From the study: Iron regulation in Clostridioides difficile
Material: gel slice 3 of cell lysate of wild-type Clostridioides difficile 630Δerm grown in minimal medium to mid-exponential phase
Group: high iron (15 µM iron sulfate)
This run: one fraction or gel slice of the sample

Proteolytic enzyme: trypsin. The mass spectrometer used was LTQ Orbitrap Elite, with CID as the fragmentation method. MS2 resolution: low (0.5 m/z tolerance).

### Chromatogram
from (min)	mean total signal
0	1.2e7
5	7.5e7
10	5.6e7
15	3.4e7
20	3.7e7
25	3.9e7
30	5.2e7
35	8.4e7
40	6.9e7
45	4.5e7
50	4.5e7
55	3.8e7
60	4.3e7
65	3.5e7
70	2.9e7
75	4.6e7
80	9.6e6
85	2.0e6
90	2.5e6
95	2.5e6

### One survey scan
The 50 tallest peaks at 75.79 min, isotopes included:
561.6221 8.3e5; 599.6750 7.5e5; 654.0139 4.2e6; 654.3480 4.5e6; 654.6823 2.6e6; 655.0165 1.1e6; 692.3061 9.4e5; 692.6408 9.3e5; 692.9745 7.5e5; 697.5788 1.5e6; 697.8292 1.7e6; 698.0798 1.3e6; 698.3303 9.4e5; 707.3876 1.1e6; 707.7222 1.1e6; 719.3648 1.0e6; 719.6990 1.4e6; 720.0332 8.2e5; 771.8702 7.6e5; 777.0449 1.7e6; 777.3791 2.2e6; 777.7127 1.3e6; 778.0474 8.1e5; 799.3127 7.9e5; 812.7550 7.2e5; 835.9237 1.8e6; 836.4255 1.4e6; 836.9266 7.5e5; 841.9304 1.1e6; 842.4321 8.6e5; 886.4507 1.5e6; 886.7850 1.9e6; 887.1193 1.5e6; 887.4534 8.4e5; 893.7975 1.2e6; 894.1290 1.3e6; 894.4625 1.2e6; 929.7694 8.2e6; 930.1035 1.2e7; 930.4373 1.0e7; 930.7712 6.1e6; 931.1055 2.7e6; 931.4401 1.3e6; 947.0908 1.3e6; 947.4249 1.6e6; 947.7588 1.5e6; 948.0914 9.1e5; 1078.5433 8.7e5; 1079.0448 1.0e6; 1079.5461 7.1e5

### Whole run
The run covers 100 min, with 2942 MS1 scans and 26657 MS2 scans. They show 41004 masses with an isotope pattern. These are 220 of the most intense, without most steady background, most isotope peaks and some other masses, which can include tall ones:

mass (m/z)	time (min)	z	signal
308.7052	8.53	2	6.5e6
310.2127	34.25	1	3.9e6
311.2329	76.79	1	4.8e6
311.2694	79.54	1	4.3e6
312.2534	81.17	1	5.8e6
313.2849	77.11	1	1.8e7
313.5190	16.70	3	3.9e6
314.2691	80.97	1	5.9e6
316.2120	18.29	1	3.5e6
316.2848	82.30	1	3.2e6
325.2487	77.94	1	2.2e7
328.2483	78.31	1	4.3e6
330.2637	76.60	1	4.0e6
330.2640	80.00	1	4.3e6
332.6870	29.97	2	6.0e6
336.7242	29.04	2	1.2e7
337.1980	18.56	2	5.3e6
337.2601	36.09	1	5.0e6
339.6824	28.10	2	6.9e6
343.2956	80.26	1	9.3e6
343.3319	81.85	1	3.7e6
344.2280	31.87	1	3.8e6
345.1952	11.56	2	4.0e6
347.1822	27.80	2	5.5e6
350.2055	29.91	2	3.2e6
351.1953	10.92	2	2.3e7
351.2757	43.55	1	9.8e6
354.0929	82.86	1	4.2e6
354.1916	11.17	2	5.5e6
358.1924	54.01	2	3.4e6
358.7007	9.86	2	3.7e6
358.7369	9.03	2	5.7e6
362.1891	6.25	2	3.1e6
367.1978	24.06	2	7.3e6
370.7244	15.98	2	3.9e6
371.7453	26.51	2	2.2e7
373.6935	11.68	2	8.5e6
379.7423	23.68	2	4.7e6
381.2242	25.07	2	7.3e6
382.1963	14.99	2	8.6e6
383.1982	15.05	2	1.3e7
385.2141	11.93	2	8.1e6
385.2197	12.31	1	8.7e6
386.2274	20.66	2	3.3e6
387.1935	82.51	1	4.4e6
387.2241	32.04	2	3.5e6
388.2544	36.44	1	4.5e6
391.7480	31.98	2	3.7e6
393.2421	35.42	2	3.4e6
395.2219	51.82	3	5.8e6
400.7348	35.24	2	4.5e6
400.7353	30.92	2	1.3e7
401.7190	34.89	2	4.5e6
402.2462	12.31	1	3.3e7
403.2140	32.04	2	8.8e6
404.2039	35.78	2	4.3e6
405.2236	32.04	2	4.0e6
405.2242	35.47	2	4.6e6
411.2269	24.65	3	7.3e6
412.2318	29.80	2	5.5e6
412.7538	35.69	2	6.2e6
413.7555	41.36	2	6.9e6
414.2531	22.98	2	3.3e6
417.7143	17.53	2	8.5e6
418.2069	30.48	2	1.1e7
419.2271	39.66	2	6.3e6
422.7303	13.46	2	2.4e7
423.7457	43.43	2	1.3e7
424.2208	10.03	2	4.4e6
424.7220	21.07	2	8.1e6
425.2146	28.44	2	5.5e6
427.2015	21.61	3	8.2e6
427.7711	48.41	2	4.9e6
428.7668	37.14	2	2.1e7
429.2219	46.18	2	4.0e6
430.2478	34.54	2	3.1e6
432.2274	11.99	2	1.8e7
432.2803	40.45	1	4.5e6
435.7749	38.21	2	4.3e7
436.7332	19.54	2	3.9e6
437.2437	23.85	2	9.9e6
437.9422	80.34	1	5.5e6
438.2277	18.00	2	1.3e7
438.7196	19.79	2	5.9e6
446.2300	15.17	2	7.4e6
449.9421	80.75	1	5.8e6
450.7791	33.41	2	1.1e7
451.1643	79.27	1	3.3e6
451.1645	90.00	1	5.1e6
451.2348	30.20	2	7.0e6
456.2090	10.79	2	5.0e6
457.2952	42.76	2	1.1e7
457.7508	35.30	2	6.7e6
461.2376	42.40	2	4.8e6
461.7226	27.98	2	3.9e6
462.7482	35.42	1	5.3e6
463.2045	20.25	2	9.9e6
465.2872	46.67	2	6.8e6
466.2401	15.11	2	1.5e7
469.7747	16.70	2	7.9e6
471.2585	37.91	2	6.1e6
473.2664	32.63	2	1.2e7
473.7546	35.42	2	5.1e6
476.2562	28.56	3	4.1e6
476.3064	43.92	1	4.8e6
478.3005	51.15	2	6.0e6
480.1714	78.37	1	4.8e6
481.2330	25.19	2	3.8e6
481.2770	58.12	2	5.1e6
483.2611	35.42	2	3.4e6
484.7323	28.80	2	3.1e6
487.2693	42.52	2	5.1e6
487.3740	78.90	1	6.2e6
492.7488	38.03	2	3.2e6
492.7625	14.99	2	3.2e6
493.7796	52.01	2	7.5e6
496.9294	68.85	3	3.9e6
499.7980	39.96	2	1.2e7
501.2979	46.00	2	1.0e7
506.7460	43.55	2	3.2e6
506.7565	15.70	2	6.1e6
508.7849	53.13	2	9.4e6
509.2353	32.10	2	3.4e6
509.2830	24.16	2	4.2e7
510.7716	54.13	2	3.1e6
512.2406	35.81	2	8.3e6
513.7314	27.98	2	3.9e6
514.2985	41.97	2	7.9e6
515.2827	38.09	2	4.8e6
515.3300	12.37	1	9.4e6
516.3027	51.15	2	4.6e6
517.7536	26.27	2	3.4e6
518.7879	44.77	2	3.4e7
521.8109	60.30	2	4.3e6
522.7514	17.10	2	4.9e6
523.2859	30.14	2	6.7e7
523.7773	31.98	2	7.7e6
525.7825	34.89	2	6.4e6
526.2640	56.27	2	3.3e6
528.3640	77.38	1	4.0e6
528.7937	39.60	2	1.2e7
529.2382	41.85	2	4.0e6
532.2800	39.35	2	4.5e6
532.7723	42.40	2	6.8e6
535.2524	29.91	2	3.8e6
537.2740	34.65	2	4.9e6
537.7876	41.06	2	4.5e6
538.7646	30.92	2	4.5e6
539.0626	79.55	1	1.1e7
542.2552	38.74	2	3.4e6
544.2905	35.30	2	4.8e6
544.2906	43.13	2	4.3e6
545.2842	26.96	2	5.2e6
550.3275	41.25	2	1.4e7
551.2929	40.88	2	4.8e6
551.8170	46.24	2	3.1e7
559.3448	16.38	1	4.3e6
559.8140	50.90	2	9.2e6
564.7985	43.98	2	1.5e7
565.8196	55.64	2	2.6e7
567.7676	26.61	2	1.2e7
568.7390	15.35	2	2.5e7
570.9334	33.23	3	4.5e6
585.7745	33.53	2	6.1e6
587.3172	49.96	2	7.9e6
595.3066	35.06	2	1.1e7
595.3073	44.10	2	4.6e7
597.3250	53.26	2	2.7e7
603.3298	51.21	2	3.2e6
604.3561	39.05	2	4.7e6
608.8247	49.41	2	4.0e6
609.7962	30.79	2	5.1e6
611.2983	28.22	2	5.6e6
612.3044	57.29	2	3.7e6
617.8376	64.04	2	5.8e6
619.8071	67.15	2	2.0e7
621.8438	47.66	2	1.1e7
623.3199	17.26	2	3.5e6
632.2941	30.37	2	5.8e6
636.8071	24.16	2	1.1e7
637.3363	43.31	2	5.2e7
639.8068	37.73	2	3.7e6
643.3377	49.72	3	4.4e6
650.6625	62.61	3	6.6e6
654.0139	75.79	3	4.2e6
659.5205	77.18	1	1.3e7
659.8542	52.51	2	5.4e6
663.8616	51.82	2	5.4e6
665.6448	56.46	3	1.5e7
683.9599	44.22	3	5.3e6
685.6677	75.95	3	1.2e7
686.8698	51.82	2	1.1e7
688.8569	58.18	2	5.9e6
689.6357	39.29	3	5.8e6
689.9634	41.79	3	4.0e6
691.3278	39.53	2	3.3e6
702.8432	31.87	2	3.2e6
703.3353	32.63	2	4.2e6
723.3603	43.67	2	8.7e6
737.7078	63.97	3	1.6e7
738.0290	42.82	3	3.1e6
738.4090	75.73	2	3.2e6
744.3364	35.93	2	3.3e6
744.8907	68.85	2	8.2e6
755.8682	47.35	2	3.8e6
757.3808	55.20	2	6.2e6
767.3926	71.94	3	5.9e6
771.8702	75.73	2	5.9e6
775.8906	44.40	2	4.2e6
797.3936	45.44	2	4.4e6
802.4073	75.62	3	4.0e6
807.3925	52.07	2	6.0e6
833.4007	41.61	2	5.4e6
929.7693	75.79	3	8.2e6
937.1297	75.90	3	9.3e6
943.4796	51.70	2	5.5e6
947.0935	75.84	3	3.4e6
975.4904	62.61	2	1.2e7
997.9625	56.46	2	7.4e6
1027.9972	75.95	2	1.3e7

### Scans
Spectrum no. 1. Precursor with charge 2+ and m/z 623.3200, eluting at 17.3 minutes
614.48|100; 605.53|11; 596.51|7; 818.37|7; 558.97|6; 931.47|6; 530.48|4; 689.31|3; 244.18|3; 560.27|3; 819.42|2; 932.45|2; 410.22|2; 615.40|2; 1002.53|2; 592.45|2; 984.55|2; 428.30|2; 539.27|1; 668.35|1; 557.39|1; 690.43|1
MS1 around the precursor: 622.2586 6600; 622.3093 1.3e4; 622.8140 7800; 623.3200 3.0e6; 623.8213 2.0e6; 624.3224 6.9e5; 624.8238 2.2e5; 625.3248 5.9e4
Peptide: EGKLEEQSTPK
Estimated probability: 99%
Fragment annotation: 614.48 = p-H2O^2+ | 818.37 = y_7 | 558.97 = y_10^2+ | 931.47 = y_8 | 530.48 = y_9^2+ | 689.31 = y_6 | 244.18 = y_2 | 560.27 = y_5 | 819.42 = y_7 isotope | 932.45 = y_8 isotope | 410.22 = b_4-H2O | 1002.53 = b_9 | 984.55 = b_9-H2O | 428.30 = b_4 | 539.27 = b_5-H2O | 668.35 = b_6-H2O | 557.39 = b_5 | 690.43 = y_6 isotope

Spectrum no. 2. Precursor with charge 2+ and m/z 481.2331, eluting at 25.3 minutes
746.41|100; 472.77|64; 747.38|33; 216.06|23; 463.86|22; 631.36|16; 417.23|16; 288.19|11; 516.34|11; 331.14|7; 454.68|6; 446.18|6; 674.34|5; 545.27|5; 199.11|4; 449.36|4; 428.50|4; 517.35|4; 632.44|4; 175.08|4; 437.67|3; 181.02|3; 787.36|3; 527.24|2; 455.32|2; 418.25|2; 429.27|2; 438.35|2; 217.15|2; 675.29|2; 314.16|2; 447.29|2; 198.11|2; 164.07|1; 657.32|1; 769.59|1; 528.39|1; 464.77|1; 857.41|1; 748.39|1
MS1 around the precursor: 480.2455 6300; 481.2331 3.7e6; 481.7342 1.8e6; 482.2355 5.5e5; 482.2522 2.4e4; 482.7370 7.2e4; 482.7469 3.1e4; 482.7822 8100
Peptide: SQDDVEIR
Estimated probability: 99%
Fragment annotation: 746.41 = y_6 | 747.38 = y_6 isotope | 216.06 = b_2 | 631.36 = y_5 | 417.23 = y_3 | 288.19 = y_2 | 516.34 = y_4 | 331.14 = b_3 | 446.18 = b_4 | 674.34 = b_6 | 545.27 = b_5 | 199.11 = b_2-NH3 | 517.35 = y_4 isotope | 632.44 = y_5 isotope | 175.08 = y_1 | 437.67 = y_7^2+ | 787.36 = b_7 | 527.24 = b_5-H2O | 675.29 = b_6 isotope | 314.16 = b_3-NH3 | 447.29 = b_4 isotope | 198.11 = b_2-H2O

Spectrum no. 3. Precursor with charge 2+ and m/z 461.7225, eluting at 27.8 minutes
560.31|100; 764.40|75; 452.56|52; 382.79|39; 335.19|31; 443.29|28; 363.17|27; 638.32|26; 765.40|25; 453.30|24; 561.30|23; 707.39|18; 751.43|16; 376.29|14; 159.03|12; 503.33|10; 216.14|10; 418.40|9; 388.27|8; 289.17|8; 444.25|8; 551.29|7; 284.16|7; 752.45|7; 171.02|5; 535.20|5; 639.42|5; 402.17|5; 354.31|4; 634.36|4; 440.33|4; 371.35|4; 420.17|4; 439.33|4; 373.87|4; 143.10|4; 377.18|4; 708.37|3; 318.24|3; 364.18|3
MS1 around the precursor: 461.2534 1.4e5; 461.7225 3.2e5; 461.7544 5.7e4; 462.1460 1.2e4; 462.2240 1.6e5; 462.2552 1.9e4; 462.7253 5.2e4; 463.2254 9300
Peptide: SAGFGDVNR
Estimated probability: 99%
Fragment annotation: 560.31 = y_5 | 764.40 = y_7 | 452.56 = p-H2O^2+ | 382.79 = y_7^2+ | 335.19 = a_4 | 363.17 = b_4 | 765.40 = y_7 isotope | 561.30 = y_5 isotope | 707.39 = y_6 | 159.03 = b_2 | 503.33 = y_4 | 216.14 = b_3 | 418.40 = y_8^2+ | 388.27 = y_3 | 289.17 = y_2 | 535.20 = b_6 | 402.17 = b_5-H2O | 354.31 = y_6^2+ | 634.36 = b_7 | 420.17 = b_5 | 708.37 = y_6 isotope | 364.18 = b_4 isotope

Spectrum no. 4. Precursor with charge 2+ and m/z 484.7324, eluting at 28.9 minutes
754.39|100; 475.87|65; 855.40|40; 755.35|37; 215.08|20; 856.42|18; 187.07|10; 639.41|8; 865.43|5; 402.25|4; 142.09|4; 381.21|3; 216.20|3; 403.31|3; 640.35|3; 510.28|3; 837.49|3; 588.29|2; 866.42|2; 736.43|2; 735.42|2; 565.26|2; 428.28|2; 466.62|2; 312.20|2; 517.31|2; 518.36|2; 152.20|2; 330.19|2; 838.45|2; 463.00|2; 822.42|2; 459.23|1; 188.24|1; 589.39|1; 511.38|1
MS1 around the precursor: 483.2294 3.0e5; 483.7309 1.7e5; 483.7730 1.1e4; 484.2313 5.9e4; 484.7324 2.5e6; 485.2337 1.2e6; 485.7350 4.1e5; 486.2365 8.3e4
Peptide: ITDEEFSK
Estimated probability: 99%
Fragment annotation: 754.39 = y_6 | 475.87 = p-H2O^2+ | 855.40 = y_7 | 755.35 = y_6 isotope | 215.08 = b_2 | 856.42 = y_7 isotope | 187.07 = a_2 | 639.41 = y_5 | 381.21 = y_3 | 640.35 = y_5 isotope | 510.28 = y_4 | 837.49 = y_7-H2O | 588.29 = b_5 | 736.43 = y_6-H2O | 735.42 = b_6 | 428.28 = y_7^2+ | 312.20 = b_3-H2O | 330.19 = b_3 | 822.42 = b_7 | 459.23 = b_4

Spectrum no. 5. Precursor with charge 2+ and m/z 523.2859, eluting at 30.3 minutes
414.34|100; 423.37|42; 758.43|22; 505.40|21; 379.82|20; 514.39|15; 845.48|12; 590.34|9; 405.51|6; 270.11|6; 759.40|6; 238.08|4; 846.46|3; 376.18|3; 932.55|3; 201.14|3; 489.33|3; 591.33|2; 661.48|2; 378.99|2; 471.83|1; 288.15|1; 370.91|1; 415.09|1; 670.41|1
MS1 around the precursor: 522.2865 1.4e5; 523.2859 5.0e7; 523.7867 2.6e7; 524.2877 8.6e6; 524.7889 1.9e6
Peptide: LSSPATLNSR
Estimated probability: 99%
Fragment annotation: 414.34 = y_8-H2O^2+ | 423.37 = y_8^2+ | 758.43 = y_7 | 379.82 = y_7^2+ | 514.39 = p-H2O^2+ | 845.48 = y_8 | 590.34 = y_5 | 270.11 = b_3-H2O | 759.40 = y_7 isotope | 846.46 = y_8 isotope | 376.18 = y_3 | 932.55 = y_9 | 201.14 = b_2 | 489.33 = y_4 | 591.33 = y_5 isotope | 661.48 = y_6 | 288.15 = b_3 | 670.41 = b_7

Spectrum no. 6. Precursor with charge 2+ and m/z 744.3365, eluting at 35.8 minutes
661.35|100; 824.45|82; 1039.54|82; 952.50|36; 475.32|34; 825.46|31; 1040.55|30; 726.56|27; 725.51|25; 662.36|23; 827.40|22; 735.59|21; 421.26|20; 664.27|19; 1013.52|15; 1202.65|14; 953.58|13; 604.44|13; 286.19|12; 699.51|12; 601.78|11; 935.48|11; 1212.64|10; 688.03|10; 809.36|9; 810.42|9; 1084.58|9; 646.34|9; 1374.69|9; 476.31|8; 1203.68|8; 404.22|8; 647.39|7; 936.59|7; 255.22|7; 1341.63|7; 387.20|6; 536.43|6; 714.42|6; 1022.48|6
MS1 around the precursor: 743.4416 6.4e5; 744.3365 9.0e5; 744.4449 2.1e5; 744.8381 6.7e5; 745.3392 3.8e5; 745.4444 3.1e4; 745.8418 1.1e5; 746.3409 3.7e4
Peptide: IGDYSQYGEAQEK
Estimated probability: 99%
Fragment annotation: 661.35 = y_6 | 824.45 = y_7 | 1039.54 = y_9 | 952.50 = y_8 | 475.32 = y_4 | 825.46 = y_7 isotope | 1040.55 = y_9 isotope | 662.36 = y_6 isotope | 827.40 = b_7 | 735.59 = p-H2O^2+ | 421.26 = a_4 | 664.27 = b_6 | 1013.52 = b_9 | 1202.65 = y_10 | 953.58 = y_8 isotope | 604.44 = y_5 | 286.19 = b_3 | 601.78 = y_10^2+ | 935.48 = y_8-NH3 | 1212.64 = b_11 | 688.03 = y_12^2+ | 809.36 = b_7-H2O | 1084.58 = b_10 | 646.34 = b_6-H2O | 1374.69 = y_12 | 476.31 = y_4 isotope | 1203.68 = y_10 isotope | 404.22 = y_3 | 936.59 = y_8-NH3 isotope | 1341.63 = b_12 | 387.20 = y_3-NH3 | 536.43 = b_5 | 1022.48 = y_9-NH3

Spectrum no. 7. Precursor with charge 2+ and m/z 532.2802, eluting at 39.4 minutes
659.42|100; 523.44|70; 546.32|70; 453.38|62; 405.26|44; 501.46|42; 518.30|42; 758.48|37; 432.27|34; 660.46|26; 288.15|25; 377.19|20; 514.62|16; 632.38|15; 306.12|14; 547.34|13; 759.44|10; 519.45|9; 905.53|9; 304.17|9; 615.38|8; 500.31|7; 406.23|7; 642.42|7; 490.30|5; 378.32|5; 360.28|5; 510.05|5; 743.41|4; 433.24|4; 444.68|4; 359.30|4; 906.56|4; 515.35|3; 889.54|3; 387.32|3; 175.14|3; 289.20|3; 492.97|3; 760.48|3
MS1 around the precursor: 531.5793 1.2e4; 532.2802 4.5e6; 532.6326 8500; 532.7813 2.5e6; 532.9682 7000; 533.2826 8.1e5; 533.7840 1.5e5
Peptide: GTFVINGAER
Estimated probability: 99%
Fragment annotation: 659.42 = y_6 | 523.44 = p-H2O^2+ | 546.32 = y_5 | 453.38 = y_8^2+ | 405.26 = b_4 | 518.30 = b_5 | 758.48 = y_7 | 432.27 = y_4 | 660.46 = y_6 isotope | 288.15 = b_3-H2O | 377.19 = a_4 | 632.38 = b_6 | 306.12 = b_3 | 547.34 = y_5 isotope | 759.44 = y_7 isotope | 519.45 = b_5 isotope | 905.53 = y_8 | 304.17 = y_2 | 615.38 = b_6-NH3 | 500.31 = b_5-H2O | 406.23 = b_4 isotope | 642.42 = y_6-NH3 | 490.30 = a_5 | 743.41 = b_8-NH3 | 433.24 = y_4 isotope | 906.56 = y_8 isotope | 889.54 = b_9 | 387.32 = b_4-H2O | 175.14 = y_1 | 760.48 = b_8

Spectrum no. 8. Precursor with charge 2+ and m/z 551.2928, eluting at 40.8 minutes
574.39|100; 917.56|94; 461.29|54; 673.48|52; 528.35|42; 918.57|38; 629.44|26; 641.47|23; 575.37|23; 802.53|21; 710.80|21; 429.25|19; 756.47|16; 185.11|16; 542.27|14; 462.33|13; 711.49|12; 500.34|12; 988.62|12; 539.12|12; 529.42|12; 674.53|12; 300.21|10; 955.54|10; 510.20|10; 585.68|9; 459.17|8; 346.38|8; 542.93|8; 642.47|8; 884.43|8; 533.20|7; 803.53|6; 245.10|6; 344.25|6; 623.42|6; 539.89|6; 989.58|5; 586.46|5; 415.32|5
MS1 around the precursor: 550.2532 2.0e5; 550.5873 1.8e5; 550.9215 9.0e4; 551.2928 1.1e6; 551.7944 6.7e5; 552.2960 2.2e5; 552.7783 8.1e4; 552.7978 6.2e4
Peptide: LADEVLDQAK
Estimated probability: 99%
Fragment annotation: 574.39 = y_5 | 917.56 = y_8 | 461.29 = y_4 | 673.48 = y_6 | 528.35 = b_5 | 918.57 = y_8 isotope | 641.47 = b_6 | 575.37 = y_5 isotope | 802.53 = y_7 | 429.25 = b_4 | 756.47 = b_7 | 185.11 = b_2 | 542.27 = p-H2O^2+ | 462.33 = y_4 isotope | 500.34 = a_5 | 988.62 = y_9 | 529.42 = b_5 isotope | 674.53 = y_6 isotope | 300.21 = b_3 | 955.54 = b_9 | 346.38 = y_3 | 642.47 = b_6 isotope | 884.43 = b_8 | 803.53 = y_7 isotope | 623.42 = b_6-H2O | 989.58 = y_9 isotope

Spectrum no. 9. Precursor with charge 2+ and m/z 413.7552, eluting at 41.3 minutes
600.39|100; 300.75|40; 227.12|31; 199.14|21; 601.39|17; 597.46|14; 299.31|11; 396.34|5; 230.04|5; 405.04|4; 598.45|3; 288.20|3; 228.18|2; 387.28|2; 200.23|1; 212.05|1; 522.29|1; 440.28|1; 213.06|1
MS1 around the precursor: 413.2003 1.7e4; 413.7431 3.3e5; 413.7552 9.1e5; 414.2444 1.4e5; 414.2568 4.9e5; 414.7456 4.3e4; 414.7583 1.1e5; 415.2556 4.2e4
Peptide: LLPAIGDK
Estimated probability: 60%
Not ruled out: another sequence or form, 40%
Fragment annotation: 600.39 = y_6 | 300.75 = y_6^2+ | 227.12 = b_2 | 199.14 = a_2 | 601.39 = y_6 isotope

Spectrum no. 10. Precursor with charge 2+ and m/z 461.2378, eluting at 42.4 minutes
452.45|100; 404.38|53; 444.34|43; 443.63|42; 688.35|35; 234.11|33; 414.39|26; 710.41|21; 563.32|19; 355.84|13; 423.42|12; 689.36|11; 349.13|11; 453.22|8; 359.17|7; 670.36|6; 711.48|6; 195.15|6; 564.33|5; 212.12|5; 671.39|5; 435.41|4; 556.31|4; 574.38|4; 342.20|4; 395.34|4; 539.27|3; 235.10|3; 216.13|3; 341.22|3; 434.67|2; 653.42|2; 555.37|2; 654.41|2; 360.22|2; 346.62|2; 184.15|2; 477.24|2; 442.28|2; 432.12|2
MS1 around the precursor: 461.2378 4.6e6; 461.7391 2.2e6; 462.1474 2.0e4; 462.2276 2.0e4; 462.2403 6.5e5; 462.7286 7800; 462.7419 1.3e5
Peptide: NPFTLDSK
Estimated probability: 99%
Fragment annotation: 452.45 = p-H2O^2+ | 404.38 = y_7^2+ | 688.35 = b_6 | 234.11 = y_2 | 710.41 = y_6 | 563.32 = y_5 | 355.84 = y_6^2+ | 689.36 = b_6 isotope | 349.13 = y_3 | 359.17 = b_3 | 670.36 = b_6-H2O | 711.48 = y_6 isotope | 195.15 = b_2-NH3 | 564.33 = y_5 isotope | 212.12 = b_2 | 556.31 = b_5-NH3 | 342.20 = b_3-NH3 | 216.13 = y_2-H2O | 341.22 = b_3-H2O | 555.37 = b_5-H2O | 360.22 = b_3 isotope | 184.15 = a_2 | 442.28 = b_4-H2O

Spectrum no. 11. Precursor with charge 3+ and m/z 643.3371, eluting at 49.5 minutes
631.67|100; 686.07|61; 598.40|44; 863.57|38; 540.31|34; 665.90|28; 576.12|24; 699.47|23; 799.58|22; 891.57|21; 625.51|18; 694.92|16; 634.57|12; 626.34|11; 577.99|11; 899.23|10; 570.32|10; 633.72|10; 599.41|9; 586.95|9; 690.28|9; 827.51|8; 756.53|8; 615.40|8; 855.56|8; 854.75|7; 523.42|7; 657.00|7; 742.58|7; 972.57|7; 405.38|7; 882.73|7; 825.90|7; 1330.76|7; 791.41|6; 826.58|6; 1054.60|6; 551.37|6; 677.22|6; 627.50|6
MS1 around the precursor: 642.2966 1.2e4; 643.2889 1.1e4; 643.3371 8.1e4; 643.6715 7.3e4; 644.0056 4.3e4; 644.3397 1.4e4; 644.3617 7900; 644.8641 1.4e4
Peptide: IAQNLSETDEQTPLQIK
Estimated probability: 90%
Fragment annotation: 686.07 = y_12-H2O^2+ | 598.40 = y_5 | 863.57 = y_15-H2O^2+ | 540.31 = b_5 | 665.90 = b_12^2+ | 699.47 = y_6 | 799.58 = y_14-H2O^2+ | 891.57 = b_16^2+ | 694.92 = y_12^2+ | 577.99 = y_10-H2O^2+ | 586.95 = y_10^2+ | 827.51 = y_7 | 756.53 = b_7 | 615.40 = b_11^2+ | 523.42 = b_5-NH3 | 657.00 = b_12-H2O^2+ | 742.58 = y_13-H2O^2+ | 972.57 = b_9 | 825.90 = b_15-H2O^2+ | 1330.76 = b_12 | 1054.60 = y_9-NH3 | 551.37 = b_10^2+

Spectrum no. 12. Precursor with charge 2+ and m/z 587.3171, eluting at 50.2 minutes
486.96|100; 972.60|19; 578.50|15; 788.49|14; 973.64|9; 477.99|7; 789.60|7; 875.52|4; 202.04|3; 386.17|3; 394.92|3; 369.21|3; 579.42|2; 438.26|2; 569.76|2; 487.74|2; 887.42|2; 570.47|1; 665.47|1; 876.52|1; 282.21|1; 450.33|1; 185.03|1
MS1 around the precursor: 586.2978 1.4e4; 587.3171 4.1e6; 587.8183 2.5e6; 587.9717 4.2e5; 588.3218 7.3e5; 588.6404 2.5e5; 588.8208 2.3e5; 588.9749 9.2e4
Peptide: SNPSPIGAFGVK
Estimated probability: 90%
Fragment annotation: 486.96 = y_10^2+ | 972.60 = y_10 | 578.50 = p-H2O^2+ | 788.49 = y_8 | 973.64 = y_10 isotope | 477.99 = y_10-H2O^2+ | 789.60 = y_8 isotope | 875.52 = y_9 | 202.04 = b_2 | 386.17 = b_4 | 394.92 = y_8^2+ | 369.21 = b_4-NH3 | 438.26 = y_9^2+ | 876.52 = y_9 isotope | 282.21 = b_3-NH3 | 450.33 = y_4

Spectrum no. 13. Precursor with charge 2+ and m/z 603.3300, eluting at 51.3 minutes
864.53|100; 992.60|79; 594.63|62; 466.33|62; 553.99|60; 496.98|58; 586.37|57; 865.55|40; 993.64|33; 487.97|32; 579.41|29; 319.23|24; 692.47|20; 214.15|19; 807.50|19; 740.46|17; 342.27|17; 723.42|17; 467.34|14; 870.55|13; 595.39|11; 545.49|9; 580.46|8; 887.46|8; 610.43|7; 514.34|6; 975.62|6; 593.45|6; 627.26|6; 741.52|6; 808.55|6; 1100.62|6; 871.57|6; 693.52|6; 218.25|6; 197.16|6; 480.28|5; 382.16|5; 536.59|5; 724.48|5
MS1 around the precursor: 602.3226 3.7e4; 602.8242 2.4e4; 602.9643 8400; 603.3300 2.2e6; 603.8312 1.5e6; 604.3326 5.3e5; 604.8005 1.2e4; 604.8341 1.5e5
Peptide: VNQGDLLFTAK
Estimated probability: 99%
Fragment annotation: 864.53 = y_8 | 992.60 = y_9 | 594.63 = p-H2O^2+ | 466.33 = y_4 | 553.99 = y_10^2+ | 496.98 = y_9^2+ | 865.55 = y_8 isotope | 993.64 = y_9 isotope | 487.97 = y_9-H2O^2+ | 579.41 = y_5 | 319.23 = y_3 | 692.47 = y_6 | 214.15 = b_2 | 807.50 = y_7 | 740.46 = b_7 | 342.27 = b_3 | 723.42 = b_7-NH3 | 467.34 = y_4 isotope | 870.55 = b_8-NH3 | 580.46 = y_5 isotope | 887.46 = b_8 | 610.43 = b_6-NH3 | 514.34 = b_5 | 975.62 = y_9-NH3 | 627.26 = b_6 | 741.52 = b_7 isotope | 808.55 = y_7 isotope | 871.57 = b_8-NH3 isotope | 693.52 = y_6 isotope | 218.25 = y_2 | 197.16 = b_2-NH3 | 382.16 = b_4-NH3 | 724.48 = b_7-NH3 isotope

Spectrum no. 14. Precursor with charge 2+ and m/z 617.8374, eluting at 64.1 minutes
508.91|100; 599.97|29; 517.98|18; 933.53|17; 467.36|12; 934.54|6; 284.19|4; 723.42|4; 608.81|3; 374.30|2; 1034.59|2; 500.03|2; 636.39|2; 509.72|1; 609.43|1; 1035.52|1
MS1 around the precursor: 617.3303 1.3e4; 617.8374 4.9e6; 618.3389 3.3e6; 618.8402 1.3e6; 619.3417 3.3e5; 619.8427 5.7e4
Peptide: LSTPLSFDIGGK
Estimated probability: 90%
Fragment annotation: 508.91 = y_10-H2O^2+ | 517.98 = y_10^2+ | 933.53 = y_9 | 467.36 = y_9^2+ | 934.54 = y_9 isotope | 284.19 = b_3-H2O | 723.42 = y_7 | 608.81 = p-H2O^2+ | 374.30 = y_4 | 1034.59 = y_10 | 636.39 = y_6 | 1035.52 = y_10 isotope

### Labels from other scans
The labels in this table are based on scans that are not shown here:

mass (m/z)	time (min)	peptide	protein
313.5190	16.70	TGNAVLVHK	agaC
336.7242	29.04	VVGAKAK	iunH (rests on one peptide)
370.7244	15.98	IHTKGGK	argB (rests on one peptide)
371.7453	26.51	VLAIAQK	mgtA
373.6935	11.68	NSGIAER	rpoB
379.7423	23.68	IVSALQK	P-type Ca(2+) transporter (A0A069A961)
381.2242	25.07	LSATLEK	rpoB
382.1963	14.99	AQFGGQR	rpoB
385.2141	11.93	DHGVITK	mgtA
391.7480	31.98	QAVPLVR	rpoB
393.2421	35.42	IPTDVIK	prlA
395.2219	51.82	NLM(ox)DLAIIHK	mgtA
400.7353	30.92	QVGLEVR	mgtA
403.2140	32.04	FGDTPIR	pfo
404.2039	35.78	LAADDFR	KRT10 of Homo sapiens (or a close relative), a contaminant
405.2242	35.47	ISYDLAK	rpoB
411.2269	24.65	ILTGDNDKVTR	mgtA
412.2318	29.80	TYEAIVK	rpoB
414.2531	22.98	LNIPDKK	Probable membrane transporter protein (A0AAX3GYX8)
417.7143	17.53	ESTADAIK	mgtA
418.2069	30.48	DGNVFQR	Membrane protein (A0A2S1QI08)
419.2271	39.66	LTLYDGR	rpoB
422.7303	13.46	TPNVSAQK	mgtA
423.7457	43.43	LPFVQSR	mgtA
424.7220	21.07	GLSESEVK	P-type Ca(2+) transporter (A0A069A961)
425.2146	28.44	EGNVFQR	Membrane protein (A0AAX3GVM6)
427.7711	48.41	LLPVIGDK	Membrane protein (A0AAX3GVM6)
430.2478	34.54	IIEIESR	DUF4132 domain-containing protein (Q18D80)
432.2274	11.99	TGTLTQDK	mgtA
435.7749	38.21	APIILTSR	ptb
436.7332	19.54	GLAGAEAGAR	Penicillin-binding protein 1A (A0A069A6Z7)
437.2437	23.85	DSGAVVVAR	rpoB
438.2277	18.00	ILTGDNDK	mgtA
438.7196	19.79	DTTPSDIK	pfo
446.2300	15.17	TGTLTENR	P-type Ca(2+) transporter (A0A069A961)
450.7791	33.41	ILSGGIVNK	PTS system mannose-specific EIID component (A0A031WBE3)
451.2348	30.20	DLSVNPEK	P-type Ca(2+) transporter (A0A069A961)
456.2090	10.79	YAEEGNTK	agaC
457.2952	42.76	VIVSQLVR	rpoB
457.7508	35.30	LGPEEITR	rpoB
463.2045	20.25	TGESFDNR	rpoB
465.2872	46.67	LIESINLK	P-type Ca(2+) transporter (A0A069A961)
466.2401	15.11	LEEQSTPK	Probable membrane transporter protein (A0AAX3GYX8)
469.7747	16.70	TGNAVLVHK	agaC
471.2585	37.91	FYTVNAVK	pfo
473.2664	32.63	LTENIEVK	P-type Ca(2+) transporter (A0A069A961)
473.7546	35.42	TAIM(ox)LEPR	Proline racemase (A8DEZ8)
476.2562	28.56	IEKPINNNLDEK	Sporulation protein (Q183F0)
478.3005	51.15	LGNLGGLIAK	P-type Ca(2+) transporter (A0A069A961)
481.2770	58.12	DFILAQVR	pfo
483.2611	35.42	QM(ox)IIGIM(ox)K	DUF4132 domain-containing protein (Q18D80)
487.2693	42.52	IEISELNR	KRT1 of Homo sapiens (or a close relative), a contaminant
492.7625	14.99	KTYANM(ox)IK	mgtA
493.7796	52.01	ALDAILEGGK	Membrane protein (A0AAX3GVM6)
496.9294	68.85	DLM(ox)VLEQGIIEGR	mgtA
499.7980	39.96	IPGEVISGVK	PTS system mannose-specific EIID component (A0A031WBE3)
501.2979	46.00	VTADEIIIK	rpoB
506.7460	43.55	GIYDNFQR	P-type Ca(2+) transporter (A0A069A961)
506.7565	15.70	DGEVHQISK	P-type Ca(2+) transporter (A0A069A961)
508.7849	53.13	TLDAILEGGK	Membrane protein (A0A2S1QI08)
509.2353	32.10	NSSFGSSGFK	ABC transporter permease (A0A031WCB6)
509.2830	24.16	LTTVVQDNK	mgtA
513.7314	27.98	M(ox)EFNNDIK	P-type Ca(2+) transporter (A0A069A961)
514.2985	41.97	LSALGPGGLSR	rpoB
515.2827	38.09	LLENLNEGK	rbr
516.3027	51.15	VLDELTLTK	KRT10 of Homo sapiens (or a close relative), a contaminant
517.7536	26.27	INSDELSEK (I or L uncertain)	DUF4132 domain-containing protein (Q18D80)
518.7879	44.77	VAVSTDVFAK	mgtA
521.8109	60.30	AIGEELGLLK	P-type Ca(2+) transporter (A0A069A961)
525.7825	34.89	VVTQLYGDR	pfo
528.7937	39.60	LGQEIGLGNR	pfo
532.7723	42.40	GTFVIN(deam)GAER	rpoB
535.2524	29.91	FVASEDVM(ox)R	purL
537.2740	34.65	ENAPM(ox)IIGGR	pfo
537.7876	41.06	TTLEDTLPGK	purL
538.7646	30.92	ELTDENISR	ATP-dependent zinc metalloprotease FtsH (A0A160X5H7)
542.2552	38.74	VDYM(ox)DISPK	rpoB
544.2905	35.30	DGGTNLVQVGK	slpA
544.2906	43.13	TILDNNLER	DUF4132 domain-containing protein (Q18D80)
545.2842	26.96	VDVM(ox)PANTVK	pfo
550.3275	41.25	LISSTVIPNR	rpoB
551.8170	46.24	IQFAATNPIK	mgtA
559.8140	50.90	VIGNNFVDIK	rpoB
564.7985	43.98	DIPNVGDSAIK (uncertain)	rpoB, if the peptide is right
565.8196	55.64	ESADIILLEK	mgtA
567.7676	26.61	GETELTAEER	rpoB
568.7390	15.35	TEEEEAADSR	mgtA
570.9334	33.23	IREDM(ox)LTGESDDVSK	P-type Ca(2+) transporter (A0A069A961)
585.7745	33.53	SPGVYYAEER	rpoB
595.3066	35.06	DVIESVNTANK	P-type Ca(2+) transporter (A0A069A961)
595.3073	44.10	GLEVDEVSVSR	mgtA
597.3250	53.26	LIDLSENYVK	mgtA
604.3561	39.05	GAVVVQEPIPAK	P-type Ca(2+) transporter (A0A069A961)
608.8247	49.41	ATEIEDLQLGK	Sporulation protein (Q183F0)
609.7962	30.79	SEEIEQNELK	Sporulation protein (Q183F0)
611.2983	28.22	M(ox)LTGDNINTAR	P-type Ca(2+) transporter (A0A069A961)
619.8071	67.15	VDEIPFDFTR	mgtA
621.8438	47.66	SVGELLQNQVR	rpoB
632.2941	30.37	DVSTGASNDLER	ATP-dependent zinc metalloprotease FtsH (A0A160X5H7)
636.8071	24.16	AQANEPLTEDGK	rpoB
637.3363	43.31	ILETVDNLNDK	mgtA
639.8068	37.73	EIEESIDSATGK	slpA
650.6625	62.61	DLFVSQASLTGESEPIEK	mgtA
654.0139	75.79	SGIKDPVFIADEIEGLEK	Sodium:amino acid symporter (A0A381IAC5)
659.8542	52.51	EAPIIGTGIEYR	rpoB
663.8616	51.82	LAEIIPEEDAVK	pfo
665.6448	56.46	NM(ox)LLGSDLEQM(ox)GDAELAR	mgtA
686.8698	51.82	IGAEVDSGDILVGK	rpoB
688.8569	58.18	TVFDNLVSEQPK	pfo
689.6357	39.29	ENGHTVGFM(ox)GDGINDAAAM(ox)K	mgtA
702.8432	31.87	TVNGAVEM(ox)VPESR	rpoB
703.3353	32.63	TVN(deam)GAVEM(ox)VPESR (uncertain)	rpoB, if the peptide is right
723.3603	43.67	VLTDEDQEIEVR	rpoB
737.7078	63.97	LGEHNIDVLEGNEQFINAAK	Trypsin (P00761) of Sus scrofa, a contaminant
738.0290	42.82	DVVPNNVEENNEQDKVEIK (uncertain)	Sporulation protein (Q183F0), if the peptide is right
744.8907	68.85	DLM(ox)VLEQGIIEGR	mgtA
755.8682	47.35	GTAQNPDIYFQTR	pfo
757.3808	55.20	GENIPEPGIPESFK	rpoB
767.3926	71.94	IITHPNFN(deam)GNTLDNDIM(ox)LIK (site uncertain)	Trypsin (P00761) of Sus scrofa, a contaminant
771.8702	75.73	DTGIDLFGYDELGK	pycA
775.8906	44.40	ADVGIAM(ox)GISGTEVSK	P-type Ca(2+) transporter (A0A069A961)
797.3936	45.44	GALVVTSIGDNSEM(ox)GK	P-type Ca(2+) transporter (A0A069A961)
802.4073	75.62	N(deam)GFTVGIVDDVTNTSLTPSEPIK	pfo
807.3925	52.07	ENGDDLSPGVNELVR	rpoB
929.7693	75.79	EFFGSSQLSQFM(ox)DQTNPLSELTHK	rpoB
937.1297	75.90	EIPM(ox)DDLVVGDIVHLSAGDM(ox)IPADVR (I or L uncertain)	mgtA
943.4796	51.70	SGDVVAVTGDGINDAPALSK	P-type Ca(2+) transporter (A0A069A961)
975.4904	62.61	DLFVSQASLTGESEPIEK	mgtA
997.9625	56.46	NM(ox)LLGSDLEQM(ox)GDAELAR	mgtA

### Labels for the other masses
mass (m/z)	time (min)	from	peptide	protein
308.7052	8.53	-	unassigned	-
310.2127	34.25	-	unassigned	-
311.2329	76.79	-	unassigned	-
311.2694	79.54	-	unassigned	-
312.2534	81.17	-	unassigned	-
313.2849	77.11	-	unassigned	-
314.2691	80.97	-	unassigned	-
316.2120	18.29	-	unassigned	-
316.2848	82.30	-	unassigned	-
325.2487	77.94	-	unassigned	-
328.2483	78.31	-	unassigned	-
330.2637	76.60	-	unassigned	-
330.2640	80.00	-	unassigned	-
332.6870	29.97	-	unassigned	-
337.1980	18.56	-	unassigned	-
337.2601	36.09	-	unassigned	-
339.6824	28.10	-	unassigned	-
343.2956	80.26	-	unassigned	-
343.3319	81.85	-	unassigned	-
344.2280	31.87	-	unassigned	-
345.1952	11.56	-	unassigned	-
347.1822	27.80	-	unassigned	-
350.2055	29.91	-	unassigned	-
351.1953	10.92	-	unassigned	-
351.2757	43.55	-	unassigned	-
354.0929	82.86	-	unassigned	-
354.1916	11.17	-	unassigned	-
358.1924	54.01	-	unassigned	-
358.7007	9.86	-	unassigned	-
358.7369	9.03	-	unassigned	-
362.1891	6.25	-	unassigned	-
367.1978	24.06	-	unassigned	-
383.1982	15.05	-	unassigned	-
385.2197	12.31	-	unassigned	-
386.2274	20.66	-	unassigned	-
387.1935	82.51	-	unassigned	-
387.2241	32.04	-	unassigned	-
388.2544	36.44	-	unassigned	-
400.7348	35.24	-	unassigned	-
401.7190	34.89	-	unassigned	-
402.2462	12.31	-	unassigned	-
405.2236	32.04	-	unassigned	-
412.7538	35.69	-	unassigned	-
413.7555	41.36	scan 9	LLPAIGDK (uncertain)	Membrane protein (A0A2S1QI08), if the peptide is right
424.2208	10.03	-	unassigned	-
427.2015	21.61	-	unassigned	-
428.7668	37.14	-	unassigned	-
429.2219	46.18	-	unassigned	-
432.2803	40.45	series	likely an ethoxylated polymer, one of a series 44.026 Da apart in neutral mass	-
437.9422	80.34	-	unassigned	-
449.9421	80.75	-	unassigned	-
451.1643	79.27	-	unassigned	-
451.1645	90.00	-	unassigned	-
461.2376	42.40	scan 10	NPFTLDSK	pfo
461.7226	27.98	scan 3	SAGFGDVNR	DUF4132 domain-containing protein (Q18D80)
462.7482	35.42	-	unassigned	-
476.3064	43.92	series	likely an ethoxylated polymer, one of a series 44.026 Da apart in neutral mass	-
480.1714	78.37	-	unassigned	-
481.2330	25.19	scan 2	SQDDVEIR	pycA
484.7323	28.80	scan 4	ITDEEFSK	purL
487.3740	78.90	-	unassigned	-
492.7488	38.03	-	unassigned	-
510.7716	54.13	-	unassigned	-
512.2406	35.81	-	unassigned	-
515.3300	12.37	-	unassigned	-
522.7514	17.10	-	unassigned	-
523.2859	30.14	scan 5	LSSPATLNSR	Trypsin (P00761) of Sus scrofa, a contaminant
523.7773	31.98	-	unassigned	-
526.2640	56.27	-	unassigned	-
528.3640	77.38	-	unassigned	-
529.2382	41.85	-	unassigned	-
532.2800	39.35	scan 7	GTFVINGAER	rpoB
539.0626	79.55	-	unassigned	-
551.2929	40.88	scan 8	LADEVLDQAK	ATP-dependent zinc metalloprotease FtsH (A0A160X5H7)
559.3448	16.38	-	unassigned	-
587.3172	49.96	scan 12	SNPSPIGAFGVK	mgtA
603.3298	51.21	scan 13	VNQGDLLFTAK	ABC transporter permease (A0A031WCB6)
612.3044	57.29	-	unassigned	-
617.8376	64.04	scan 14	LSTPLSFDIGGK	PTS system mannose-specific EIID component (A0A031WBE3)
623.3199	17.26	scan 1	EGKLEEQSTPK	Probable membrane transporter protein (A0AAX3GYX8)
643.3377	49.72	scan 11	IAQNLSETDEQTPLQIK	P-type Ca(2+) transporter (A0A069A961)
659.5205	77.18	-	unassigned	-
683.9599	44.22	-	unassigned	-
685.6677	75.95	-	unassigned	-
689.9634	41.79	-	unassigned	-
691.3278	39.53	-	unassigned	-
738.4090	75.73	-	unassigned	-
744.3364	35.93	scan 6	IGDYSQYGEAQEK	Sporulation protein (Q183F0)
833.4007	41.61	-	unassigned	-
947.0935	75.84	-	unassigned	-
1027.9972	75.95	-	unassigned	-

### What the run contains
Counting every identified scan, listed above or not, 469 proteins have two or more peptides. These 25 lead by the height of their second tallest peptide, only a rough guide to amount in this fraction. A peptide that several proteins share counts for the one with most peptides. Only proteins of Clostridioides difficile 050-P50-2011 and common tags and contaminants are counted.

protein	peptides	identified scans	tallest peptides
Trypsin (P00761, Sus scrofa), a common contaminant	14	142	1.3e8 6.7e7 1.6e7
Magnesium-transporting ATPase, P-type 1 (mgtA, Q180M0)	70	673	5.2e7 4.6e7 4.2e7
DNA-directed RNA polymerase subunit beta (rpoB, Q18CF1)	81	447	1.5e7 1.4e7 1.2e7
P-type Ca(2+) transporter (BN1095_260025, A0A069A961)	54	222	1.2e7 1.1e7 8.1e6
PTS system mannose-specific EIID component (manZ_5, A0A031WBE3)	14	31	1.2e7 1.1e7 5.8e6
Membrane protein (KRM00_003069, A0A2S1QI08)	10	22	1.1e7 9.4e6 6.9e6
Pyruvate:ferredoxin oxidoreductase (pfo, Q183B6)	58	231	1.2e7 8.8e6 6.4e6
Membrane protein (SAMEA1710456_00339, A0AAX3GVM6)	7	10	7.5e6 5.5e6 4.9e6
PTS system mannose/fructose/sorbose transporter subunit IIC (agaC, A0AAX3H3R3)	4	22	7.9e6 5.0e6 5.7e5
ATP-dependent zinc metalloprotease FtsH (ftsH_3, A0A160X5H7)	43	108	5.8e6 4.8e6 4.5e6
Keratin, type I cytoskeletal 10 (KRT10, P13645, Homo sapiens), a common contaminant	44	110	4.6e6 4.3e6 3.4e6
Keratin, type II cytoskeletal 1 (KRT1, P04264, Homo sapiens), a common contaminant	45	103	5.1e6 4.2e6 3.8e6
Sporulation protein (CD630_27170, Q183F0)	74	208	5.1e6 4.1e6 4.0e6
DUF4132 domain-containing protein (CD630_03400, Q18D80)	81	229	4.3e6 3.9e6 3.4e6
Phosphoribosylformylglycinamidine synthase (purL, Q18CW3)	71	200	4.5e6 3.8e6 3.1e6
Pyruvate carboxylase (pycA, Q18CA4)	62	177	5.9e6 3.8e6 3.1e6
Precursor of the S-layer proteins (slpA, Q183M8)	55	153	4.8e6 3.7e6 3.0e6
Probable membrane transporter protein (SAMEA1710456_01502, A0AAX3GYX8)	10	19	1.5e7 3.5e6 3.3e6
ABC transporter permease (BN1095_340295, A0A031WCB6)	26	77	3.4e6 3.2e6 2.7e6
Penicillin-binding protein 1A (BN1095_480013, A0A069A6Z7)	42	95	3.9e6 3.0e6 2.5e6
Ion-translocating oxidoreductase complex subunit D (rnfD, A0AAX3GWA9)	5	12	2.9e6 2.6e6 2.1e6
Keratin, type II cytoskeletal 2 epidermal (KRT2, P35908, Homo sapiens), a common contaminant	38	88	4.4e6 2.4e6 2.1e6
Rubrerythrin (rbr, Q18A24)	15	42	4.8e6 2.3e6 1.7e6
Band 7 domain-containing protein (BN1095_630004, A0A069AU23)	24	62	2.5e6 1.9e6 1.8e6
non-specific serine/threonine protein kinase (prkC_2, A0AB74R2A2)	30	61	2.3e6 1.9e6 1.3e6